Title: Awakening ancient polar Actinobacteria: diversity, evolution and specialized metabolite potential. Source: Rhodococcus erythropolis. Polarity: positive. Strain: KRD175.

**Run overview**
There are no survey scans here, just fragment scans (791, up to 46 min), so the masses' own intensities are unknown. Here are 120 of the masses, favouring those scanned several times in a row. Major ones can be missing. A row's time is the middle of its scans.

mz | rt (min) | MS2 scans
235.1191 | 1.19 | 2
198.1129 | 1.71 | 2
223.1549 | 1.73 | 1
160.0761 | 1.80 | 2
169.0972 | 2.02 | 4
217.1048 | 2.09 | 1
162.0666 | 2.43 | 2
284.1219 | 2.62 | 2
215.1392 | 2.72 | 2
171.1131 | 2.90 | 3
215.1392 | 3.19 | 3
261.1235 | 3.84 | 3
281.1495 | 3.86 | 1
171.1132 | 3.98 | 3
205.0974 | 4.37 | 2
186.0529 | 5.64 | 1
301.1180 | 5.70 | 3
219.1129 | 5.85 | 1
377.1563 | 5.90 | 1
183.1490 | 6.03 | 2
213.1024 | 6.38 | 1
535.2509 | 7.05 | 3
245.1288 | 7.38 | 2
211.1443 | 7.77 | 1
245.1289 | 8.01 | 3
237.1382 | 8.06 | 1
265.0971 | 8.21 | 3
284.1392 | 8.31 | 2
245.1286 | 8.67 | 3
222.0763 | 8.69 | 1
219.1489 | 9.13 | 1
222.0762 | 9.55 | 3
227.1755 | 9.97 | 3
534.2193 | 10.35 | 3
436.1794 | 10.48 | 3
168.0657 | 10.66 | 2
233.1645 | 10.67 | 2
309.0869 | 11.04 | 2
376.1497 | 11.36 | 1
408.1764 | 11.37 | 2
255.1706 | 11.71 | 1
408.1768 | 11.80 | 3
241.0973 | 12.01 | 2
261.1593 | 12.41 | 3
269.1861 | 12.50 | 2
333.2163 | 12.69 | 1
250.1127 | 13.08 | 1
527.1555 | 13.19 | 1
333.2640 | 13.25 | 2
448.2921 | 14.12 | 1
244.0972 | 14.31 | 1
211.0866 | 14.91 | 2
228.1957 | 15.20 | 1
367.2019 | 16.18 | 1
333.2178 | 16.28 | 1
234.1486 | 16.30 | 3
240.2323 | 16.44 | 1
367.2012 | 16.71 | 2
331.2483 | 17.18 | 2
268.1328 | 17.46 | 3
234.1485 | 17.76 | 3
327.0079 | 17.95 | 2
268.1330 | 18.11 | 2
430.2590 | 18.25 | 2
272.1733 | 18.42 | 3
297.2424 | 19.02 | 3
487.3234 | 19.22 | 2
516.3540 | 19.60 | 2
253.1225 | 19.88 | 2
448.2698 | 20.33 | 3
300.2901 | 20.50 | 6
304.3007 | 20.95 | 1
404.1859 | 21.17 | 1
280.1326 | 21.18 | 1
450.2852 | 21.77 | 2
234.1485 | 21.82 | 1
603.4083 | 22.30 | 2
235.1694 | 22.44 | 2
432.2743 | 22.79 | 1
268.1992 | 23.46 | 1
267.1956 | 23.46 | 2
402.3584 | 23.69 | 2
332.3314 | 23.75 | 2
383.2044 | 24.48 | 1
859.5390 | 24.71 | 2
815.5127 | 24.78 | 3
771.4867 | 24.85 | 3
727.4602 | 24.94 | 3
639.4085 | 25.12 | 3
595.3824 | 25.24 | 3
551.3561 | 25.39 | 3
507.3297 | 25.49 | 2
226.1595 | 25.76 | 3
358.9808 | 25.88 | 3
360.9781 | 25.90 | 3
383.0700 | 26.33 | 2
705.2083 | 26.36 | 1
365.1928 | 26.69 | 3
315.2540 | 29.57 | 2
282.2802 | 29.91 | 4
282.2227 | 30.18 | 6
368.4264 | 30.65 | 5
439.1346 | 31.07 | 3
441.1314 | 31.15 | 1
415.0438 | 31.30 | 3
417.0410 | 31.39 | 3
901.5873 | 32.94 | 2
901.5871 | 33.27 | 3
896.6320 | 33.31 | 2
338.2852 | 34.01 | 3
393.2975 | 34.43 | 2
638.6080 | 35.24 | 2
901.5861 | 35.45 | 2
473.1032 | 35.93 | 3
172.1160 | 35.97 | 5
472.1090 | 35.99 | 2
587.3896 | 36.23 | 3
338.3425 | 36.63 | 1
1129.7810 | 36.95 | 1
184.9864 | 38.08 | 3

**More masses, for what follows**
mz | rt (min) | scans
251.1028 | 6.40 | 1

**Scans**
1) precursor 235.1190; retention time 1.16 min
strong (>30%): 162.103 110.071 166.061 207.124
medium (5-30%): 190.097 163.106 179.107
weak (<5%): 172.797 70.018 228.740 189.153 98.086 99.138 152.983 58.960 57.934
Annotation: Tentatively Cyclo(his-pro), O=C1C(Cc2cnc[nH]2)N=C(O)C2CCCN12 (C11H14N4O2, [M+H]+). (p = 0.57).
Candidates, with the chance of each: Cyclo(his-pro), O=C1C(Cc2cnc[nH]2)N=C(O)C2CCCN12 as [M+H]+ (0.57); Pro-His, O=C(O)C(Cc1cnc[nH]1)NC(=O)C1CCCN1 as [M+H-H2O]+ (0.05); other (0.38)
Peaks: 207.124 C10H15N4O+; 190.097 C10H12N3O+; 166.061 C7H8N3O2+; 162.103 C9H12N3+; 110.071 C5H8N3+

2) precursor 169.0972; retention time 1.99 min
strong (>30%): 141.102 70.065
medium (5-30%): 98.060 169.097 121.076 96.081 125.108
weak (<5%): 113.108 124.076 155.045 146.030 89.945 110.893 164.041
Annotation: Tentatively Cyclo(-Ala-Pro), CC1N=C(O)C2CCCN2C1=O (C8H12N2O2, [M+H]+). (p = 0.68). Likely class: Carboxylic acids and derivatives.
Candidates for C8H12N2O2 [M+H]+, with the chance of each: Cyclo(-Ala-Pro), CC1N=C(O)C2CCCN2C1=O (0.68); CC1C(=O)NC(=O)C2CCCN12 (0.03); other (0.29)
Peaks: 169.097 C8H13N2O2+ precursor; 141.102 C7H13N2O+; 125.108 C7H13N2+; 124.076 C7H10NO+; 121.076 C7H9N2+; 113.108 C6H13N2+; 98.060 C5H8NO+; 96.081 C6H10N+; 70.065 C4H8N+

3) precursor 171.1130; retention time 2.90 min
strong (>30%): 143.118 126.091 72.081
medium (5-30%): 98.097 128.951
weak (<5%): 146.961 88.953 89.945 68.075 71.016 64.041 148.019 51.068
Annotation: Ion C8H15N2O2+, likely [M+H]+ of C8H14N2O2; structure open. (p = 0.77).
Candidates for C8H14N2O2 [M+H]+, with the chance of each: 2-methyl-5-propan-2-yl-2,5-dihydropyrazine-3,6-diol, CC1N=C(O)C(C(C)C)N=C1O (0.43); 3-ethyl-3,6-dimethylpiperazine-2,5-dione, CCC1(C)NC(=O)C(C)NC1=O (0.05); other (0.52)
Peaks: 143.118 C7H15N2O+; 126.091 C7H12NO+; 98.097 C6H12N+; 72.081 C4H10N+

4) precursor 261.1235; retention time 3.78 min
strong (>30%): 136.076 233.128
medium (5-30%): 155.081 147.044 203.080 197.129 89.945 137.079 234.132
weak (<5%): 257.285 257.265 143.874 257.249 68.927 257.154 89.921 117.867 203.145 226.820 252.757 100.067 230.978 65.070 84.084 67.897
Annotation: Ion C14H17N2O3+, likely [M+H]+ of C14H16N2O3; structure open. A better scan would help confirm this. (p = 0.80).
Candidates for C14H16N2O3 [M+H]+, with the chance of each: cyclo(tyrosyl-prolyl), O=C1NC(Cc2ccc(O)cc2)C(=O)N2CCCC12 (0.20); other (0.80)
Peaks: 233.128 C13H17N2O2+; 155.081 C7H11N2O2+; 147.044 C9H7O2+; 136.076 C8H10NO+

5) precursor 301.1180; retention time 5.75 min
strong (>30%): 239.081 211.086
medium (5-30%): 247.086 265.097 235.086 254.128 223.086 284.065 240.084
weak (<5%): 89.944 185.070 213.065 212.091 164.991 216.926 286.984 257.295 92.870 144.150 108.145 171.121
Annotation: Tentatively 3,4,5-trihydroxy-1-(9H-pyrido[3,4-b]indol-1-yl)pentan-1-one, O=C(CC(O)C(O)CO)c1nccc2c1[nH]c1ccccc12 (C16H16N2O4, [M+H]+). (p = 0.54). Likely class: Harmala alkaloids.
Candidates for C16H16N2O4 [M+H]+, with the chance of each: 3,4,5-trihydroxy-1-(9H-pyrido[3,4-b]indol-1-yl)pentan-1-one, O=C(CC(O)C(O)CO)c1nccc2c1[nH]c1ccccc12 (0.54); 3,4,5-trihydroxy-2-(9H-pyrido[3,4-b]indol-1-yl)pentanal, O=CC(c1nccc2c1[nH]c1ccccc12)C(O)C(O)CO (0.08); other (0.38)
Peaks: 265.097 C16H13N2O2+; 247.086 C16H11N2O+; 239.081 C14H11N2O2+; 235.086 C15H11N2O+; 223.086 C14H11N2O+; 211.086 C13H11N2O+

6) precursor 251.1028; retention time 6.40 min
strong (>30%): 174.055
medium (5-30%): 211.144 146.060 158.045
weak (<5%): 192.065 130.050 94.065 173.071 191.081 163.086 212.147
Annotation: [M+H]+ of C12H14N2O4, probably 2-acetamido-4-(2-aminophenyl)-4-oxobutanoic acid, CC(=O)NC(CC(=O)c1ccccc1N)C(=O)O. (p = 0.72).
Candidates for C12H14N2O4 [M+H]+, with the chance of each: 2-acetamido-4-(2-aminophenyl)-4-oxobutanoic acid, CC(=O)NC(CC(=O)c1ccccc1N)C(=O)O (0.72); other (0.28)
Peaks: 192.065 C10H10NO3+ (piece *C(CC(=O)c1ccccc1N)C(=O)O); 174.055 C10H8NO2+; 158.045 C6H8NO4+ (piece *C(=O)CC(NC(C)=O)C(=O)O); 146.060 C9H8NO+

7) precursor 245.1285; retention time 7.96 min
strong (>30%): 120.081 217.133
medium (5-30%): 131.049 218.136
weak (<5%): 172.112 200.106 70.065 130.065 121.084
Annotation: [M+H]+ of C14H16N2O2: cyclo(L-Phe-D-Pro), O=C1NC(Cc2ccccc2)C(=O)N2CCCC12, or an isomer much like it. (p = 0.96). Likely class: Carboxylic acids and derivatives.
Peaks: 217.133 C13H17N2O+; 172.112 C12H14N+; 131.049 C9H7O+; 120.081 C8H10N+

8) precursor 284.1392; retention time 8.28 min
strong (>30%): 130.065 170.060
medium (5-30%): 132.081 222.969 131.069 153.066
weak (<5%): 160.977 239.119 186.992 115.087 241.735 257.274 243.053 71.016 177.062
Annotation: Formula C16H17N3O2, ion [M+H]+. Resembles cyclo(L-Trp-L-Pro) (O=C1NC(Cc2c[nH]c3ccccc23)C(=O)N2CCCC12) but not peak for peak; possibly an isomer.
Peaks: 239.119 C15H15N2O+; 170.060 C11H8NO+; 153.066 C7H9N2O2+; 132.081 C9H10N+; 130.065 C9H8N+; 115.087 C5H11N2O+

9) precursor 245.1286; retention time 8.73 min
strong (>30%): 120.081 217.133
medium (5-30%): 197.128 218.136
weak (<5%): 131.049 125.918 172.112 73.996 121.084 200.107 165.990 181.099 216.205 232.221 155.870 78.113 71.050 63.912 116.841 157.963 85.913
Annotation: [M+H]+ of C14H16N2O2: cyclo(L-Phe-D-Pro), O=C1NC(Cc2ccccc2)C(=O)N2CCCC12, or an isomer much like it. (p = 0.94). Likely class: Carboxylic acids and derivatives.
Peaks: 217.133 C13H17N2O+; 172.112 C12H14N+; 131.049 C9H7O+; 120.081 C8H10N+

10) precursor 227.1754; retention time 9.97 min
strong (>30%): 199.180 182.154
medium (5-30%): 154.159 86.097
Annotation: Ion C12H23N2O2+, likely [M+H]+ of C12H22N2O2; structure open. (p = 0.99). Likely class: Carboxylic acids and derivatives.
Candidates for C12H22N2O2 [M+H]+, with the chance of each: Cyclo(L-leucyl-leucyl), CC(C)CC1NC(=O)C(CC(C)C)NC1=O (0.28); Cyclo-(Leu-Ile), CCC(C)C1N=C(O)C(CC(C)C)N=C1O (0.14); cyclo(L-isoleucyl-isoleucyl), CCC(C)C1NC(=O)C(C(C)CC)NC1=O (0.07); other (0.51)
Peaks: 199.180 C11H23N2O+; 182.154 C11H20NO+; 154.159 C10H20N+; 86.097 C5H12N+

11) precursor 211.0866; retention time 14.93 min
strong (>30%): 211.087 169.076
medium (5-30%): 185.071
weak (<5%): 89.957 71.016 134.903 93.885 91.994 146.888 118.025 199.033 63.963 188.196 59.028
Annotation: Tentatively 1-acetyl beta carboline, CC(=O)c1nccc2c1[nH]c1ccccc12 (C13H10N2O, [M+H]+). A better scan would help confirm this. (p = 0.56).
Candidates for C13H10N2O [M+H]+, with the chance of each: 1-acetyl beta carboline, CC(=O)c1nccc2c1[nH]c1ccccc12 (0.56); 1-(1H-perimidin-2-yl)ethanone, CC(=O)C1=Nc2cccc3cccc(c23)N1 (0.09); 1-(9H-pyrido[3,4-b]indol-4-yl)ethanone, CC(=O)c1cncc2[nH]c3ccccc3c12 (0.03); 1-(9H-pyrido[3,4-b]indol-3-yl)ethanone, CC(=O)c1cc2c(cn1)[nH]c1ccccc12 (0.03); other (0.29)
Peaks: 211.087 C13H11N2O+ precursor; 185.071 C11H9N2O+; 169.076 C11H9N2+

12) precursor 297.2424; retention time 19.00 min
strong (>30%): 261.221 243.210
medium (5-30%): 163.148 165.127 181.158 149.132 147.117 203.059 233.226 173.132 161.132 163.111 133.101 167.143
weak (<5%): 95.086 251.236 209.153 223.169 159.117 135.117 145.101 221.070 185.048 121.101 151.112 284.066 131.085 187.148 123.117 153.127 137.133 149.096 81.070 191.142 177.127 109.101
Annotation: Ion C18H33O3+, likely [M+H]+ of C18H32O3; structure open. (p = 0.74).
Peaks: 261.221 C18H29O+; 243.210 C18H27+; 233.226 C17H29+; 209.153 C13H21O2+; 181.158 C12H21O+; 167.143 C11H19O+; 165.127 C11H17O+; 163.148 C12H19+; 163.111 C11H15O+; 161.132 C12H17+; 159.117 C12H15+; 149.132 C11H17+; 147.117 C11H15+; 133.101 C10H13+; 95.086 C7H11+

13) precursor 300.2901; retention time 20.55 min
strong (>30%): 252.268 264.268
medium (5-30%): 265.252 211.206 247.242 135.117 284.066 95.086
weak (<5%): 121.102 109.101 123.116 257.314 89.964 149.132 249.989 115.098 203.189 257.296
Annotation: Ion C18H38NO2+, likely [M+H]+ of C18H37NO2; structure open. (p = 0.99).
Peaks: 265.252 C18H33O+; 264.268 C18H34N+; 252.268 C17H34N+; 247.242 C18H31+; 211.206 C14H27O+; 135.117 C10H15+; 121.102 C9H13+; 109.101 C8H13+; 95.086 C7H11+

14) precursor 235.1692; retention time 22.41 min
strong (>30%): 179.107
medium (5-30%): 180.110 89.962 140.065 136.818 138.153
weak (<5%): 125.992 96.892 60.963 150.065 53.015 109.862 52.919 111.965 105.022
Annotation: [M+H]+ of C15H22O2, probably 3,5-Ditert-butyl-4-hydroxybenzaldehyde, CC(C)(C)c1cc(C=O)cc(C(C)(C)C)c1O. A better scan would help confirm this. (p = 0.81).
Candidates for C15H22O2 [M+H]+, with the chance of each: 3,5-Ditert-butyl-4-hydroxybenzaldehyde, CC(C)(C)c1cc(C=O)cc(C(C)(C)C)c1O (0.81); 3,5-Di-tert-butylsalicylaldehyde, CC(C)(C)c1cc(C=O)c(O)c(C(C)(C)C)c1 (0.04); other (0.15)
Peaks: 179.107 C11H15O2+ (piece *c1cc(C=O)cc(C(C)(C)C)c1O)

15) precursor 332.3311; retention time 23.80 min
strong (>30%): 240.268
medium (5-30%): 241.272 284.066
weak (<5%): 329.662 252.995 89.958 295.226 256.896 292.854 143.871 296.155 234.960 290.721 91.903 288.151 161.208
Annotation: [M]+ of C23H42N; probably Benzyl-dimethyl-tetradecylammonium, CCCCCCCCCCCCCC[N+](C)(C)Cc1ccccc1 or a near isomer. (p = 0.85). Likely class: Benzene and substituted derivatives. A better scan would help confirm this.
Peaks: 240.268 C16H34N+

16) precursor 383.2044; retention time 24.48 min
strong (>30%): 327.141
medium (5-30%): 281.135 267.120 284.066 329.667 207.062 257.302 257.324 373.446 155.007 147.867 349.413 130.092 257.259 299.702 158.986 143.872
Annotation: [M+Na]+ of C18H32O7, probably Tributyl citrate, CCCCOC(=O)CC(O)(CC(=O)OCCCC)C(=O)OCCCC. A better scan would help confirm this. (p = 0.78).
Candidates for C18H32O7 [M+Na]+, with the chance of each: Tributyl citrate, CCCCOC(=O)CC(O)(CC(=O)OCCCC)C(=O)OCCCC (0.78); C#CCOCCOCCOCCOCCOCCC(=O)OC(C)(C)C (0.03); other (0.19)
Peaks: 327.141 C14H24NaO7+; 267.120 C12H20NaO5+; 207.062 C9H12NaO4+

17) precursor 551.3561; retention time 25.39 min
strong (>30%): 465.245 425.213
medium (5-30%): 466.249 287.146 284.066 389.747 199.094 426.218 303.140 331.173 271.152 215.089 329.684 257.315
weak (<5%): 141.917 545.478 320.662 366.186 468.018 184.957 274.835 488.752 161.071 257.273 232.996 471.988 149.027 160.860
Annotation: Ion C29H52NaO8+, likely [M+Na]+ of C29H52O8; structure open. (p = 0.94). Likely class: Benzene and substituted derivatives.
Peaks: 465.245 C23H38NaO8+; 331.173 C14H28NaO7+; 287.146 C12H24NaO6+; 271.152 C12H24NaO5+; 215.089 C8H16NaO5+; 199.094 C8H16NaO4+

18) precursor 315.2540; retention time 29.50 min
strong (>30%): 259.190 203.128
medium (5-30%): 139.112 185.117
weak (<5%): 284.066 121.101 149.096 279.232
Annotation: Dibutyl sebacate, C18H34O4, [M+H]+, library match (level 2). SMILES CCCCOC(=O)CCCCCCCCC(=O)OCCCC.
Peaks: 203.128 C10H19O4+; 185.117 C10H17O3+; 149.096 C10H13O+; 139.112 C9H15O+; 121.101 C9H13+

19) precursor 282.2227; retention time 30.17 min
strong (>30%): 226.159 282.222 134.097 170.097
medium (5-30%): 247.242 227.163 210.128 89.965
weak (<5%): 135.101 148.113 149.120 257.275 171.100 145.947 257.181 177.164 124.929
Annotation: Ion C20H28N+, likely [M+H]+ of C20H27N; structure open. (p = 1.00).
Candidates for C20H27N [M+H]+, with the chance of each: DBDPA, CC(C)(C)c1ccc(Nc2ccc(C(C)(C)C)cc2)cc1 (0.29); other (0.71)
Peaks: 282.222 C20H28N+ precursor; 226.159 C16H20N+; 210.128 C15H16N+; 170.097 C12H12N+; 134.097 C9H12N+

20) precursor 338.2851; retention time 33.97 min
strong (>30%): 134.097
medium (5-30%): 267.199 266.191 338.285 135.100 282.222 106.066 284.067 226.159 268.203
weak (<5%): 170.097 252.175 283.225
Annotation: [M+H]+ of C24H35N, probably CC(C)(C)CC(C)(C)c1ccc(Nc2ccc(C(C)(C)C)cc2)cc1. (p = 0.74).
Candidates for C24H35N [M+H]+, with the chance of each: CC(C)(C)CC(C)(C)c1ccc(Nc2ccc(C(C)(C)C)cc2)cc1 (0.74); other (0.26)
Peaks: 338.285 C24H36N+ precursor; 282.222 C20H28N+; 267.199 C19H25N+•; 266.191 C19H24N+ (piece *C(C)(C)c1ccc(Nc2ccc(C(C)(C)C)cc2)cc1); 226.159 C16H20N+ (piece *c1ccc(Nc2ccc(C(C)(C)C)cc2)cc1); 134.097 C9H12N+; 106.066 C7H8N+

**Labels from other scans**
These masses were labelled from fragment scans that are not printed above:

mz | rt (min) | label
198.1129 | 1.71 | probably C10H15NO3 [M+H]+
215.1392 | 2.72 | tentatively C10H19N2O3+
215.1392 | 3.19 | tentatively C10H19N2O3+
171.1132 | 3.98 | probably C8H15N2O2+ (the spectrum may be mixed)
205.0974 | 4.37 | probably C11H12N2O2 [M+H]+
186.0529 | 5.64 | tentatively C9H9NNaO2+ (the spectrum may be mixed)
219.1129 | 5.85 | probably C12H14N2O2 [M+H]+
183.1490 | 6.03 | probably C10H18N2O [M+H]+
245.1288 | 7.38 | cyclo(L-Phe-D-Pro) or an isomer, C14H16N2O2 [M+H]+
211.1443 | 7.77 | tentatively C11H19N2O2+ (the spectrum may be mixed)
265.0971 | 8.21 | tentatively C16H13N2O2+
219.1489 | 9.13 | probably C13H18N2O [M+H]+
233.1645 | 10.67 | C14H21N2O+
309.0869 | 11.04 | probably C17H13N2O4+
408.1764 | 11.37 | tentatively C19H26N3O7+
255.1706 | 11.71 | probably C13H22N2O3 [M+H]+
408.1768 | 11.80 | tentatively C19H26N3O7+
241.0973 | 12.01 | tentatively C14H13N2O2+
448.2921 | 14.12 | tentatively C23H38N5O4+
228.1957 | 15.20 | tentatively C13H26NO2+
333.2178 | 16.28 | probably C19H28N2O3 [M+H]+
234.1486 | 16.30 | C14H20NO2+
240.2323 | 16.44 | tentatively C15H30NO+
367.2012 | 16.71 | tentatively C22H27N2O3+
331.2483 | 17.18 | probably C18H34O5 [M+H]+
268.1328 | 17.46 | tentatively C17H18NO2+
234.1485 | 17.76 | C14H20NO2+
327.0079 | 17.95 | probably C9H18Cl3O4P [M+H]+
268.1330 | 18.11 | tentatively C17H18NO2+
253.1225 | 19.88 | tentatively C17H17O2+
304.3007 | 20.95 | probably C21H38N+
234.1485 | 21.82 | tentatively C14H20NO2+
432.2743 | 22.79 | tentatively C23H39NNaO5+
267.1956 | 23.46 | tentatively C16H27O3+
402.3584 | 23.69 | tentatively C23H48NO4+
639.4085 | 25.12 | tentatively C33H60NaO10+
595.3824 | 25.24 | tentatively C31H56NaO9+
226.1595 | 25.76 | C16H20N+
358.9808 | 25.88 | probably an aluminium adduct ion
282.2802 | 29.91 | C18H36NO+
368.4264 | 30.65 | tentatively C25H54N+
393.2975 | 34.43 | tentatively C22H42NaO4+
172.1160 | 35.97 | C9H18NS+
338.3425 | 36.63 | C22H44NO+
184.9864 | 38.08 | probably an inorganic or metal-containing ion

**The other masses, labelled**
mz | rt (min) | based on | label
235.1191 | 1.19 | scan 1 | tentatively Cyclo(his-pro), C11H14N4O2 [M+H]+
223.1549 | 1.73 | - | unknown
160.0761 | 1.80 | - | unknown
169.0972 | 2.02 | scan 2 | tentatively Cyclo(-Ala-Pro), C8H12N2O2 [M+H]+
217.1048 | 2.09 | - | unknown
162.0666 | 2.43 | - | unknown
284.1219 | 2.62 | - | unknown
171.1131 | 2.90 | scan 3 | probably C8H14N2O2 [M+H]+
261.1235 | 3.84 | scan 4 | probably C14H16N2O3 [M+H]+
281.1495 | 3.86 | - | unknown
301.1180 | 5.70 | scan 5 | tentatively 3,4,5-trihydroxy-1-(9H-pyrido[3,4-b]indol-1-yl)pentan-1-one, C16H16N2O4 [M+H]+
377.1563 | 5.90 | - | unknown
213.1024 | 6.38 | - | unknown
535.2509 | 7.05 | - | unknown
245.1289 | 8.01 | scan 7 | cyclo(L-Phe-D-Pro) or an isomer, C14H16N2O2 [M+H]+
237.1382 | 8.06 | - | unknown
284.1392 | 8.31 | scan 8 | tentatively cyclo(L-Trp-L-Pro) or an isomer, C16H17N3O2 [M+H]+
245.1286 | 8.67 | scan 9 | cyclo(L-Phe-D-Pro) or an isomer, C14H16N2O2 [M+H]+
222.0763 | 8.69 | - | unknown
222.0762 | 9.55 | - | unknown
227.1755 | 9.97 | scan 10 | probably C12H22N2O2 [M+H]+
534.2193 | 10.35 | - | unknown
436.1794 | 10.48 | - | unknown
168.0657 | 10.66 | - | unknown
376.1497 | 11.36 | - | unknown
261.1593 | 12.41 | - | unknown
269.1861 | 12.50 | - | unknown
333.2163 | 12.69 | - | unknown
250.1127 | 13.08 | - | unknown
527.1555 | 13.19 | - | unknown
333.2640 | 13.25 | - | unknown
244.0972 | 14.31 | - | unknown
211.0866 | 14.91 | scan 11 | tentatively 1-acetyl beta carboline, C13H10N2O [M+H]+
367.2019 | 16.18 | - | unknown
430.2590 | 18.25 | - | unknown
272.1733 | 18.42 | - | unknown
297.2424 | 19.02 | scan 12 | probably C18H32O3 [M+H]+
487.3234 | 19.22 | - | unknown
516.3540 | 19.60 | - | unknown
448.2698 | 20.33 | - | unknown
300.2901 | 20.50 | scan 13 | probably C18H37NO2 [M+H]+
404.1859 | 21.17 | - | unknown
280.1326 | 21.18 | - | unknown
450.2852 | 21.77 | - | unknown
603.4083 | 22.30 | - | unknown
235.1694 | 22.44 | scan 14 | likely 3,5-Ditert-butyl-4-hydroxybenzaldehyde, C15H22O2 [M+H]+, usually a lab contaminant
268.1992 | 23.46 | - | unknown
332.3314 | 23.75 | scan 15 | likely Benzyl-dimethyl-tetradecylammonium or an isomer, C23H42N [M]+, usually a lab contaminant
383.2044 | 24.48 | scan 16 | likely Tributyl citrate, C18H32O7 [M+Na]+, usually a lab contaminant
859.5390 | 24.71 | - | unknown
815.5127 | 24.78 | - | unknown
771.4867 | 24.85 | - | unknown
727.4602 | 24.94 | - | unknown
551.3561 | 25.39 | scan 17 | probably C29H52O8 [M+Na]+
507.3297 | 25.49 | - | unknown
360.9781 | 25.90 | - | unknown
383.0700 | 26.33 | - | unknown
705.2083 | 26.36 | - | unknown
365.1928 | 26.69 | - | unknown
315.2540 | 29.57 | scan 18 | putatively Dibutyl sebacate, C18H34O4 [M+H]+, usually a lab contaminant
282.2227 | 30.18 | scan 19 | probably C20H27N [M+H]+
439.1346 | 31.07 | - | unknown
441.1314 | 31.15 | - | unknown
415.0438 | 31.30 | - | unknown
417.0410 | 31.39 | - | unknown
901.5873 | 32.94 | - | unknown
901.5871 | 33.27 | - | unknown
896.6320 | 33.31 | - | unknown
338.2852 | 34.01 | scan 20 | likely CC(C)(C)CC(C)(C)c1ccc(Nc2ccc(C(C)(C)C)cc2)cc1, C24H35N [M+H]+, usually a lab contaminant
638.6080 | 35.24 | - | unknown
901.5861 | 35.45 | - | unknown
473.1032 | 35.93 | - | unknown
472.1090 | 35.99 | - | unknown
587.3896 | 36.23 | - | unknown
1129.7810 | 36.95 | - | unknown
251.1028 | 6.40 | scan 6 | likely 2-acetamido-4-(2-aminophenyl)-4-oxobutanoic acid, C12H14N2O4 [M+H]+

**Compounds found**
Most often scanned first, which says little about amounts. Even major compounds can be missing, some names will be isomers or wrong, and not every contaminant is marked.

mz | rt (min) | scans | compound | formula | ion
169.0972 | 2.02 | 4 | tentatively Cyclo(-Ala-Pro) | C8H12N2O2 | [M+H]+
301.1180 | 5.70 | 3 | tentatively 3,4,5-trihydroxy-1-(9H-pyrido[3,4-b]indol-1-yl)pentan-1-one | C16H16N2O4 | [M+H]+
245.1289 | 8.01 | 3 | cyclo(L-Phe-D-Pro) or an isomer | C14H16N2O2 | [M+H]+
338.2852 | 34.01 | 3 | likely CC(C)(C)CC(C)(C)c1ccc(Nc2ccc(C(C)(C)C)cc2)cc1, usually a lab contaminant | C24H35N | [M+H]+
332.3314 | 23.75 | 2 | likely Benzyl-dimethyl-tetradecylammonium or an isomer, usually a lab contaminant | C23H42N | [M]+
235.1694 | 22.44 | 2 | likely 3,5-Ditert-butyl-4-hydroxybenzaldehyde, usually a lab contaminant | C15H22O2 | [M+H]+
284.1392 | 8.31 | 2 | tentatively cyclo(L-Trp-L-Pro) or an isomer | C16H17N3O2 | [M+H]+
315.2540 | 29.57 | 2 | putatively Dibutyl sebacate, usually a lab contaminant | C18H34O4 | [M+H]+
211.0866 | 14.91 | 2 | tentatively 1-acetyl beta carboline | C13H10N2O | [M+H]+
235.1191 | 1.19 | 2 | tentatively Cyclo(his-pro) | C11H14N4O2 | [M+H]+
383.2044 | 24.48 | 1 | likely Tributyl citrate, usually a lab contaminant | C18H32O7 | [M+Na]+
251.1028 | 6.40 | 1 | likely 2-acetamido-4-(2-aminophenyl)-4-oxobutanoic acid | C12H14N2O4 | [M+H]+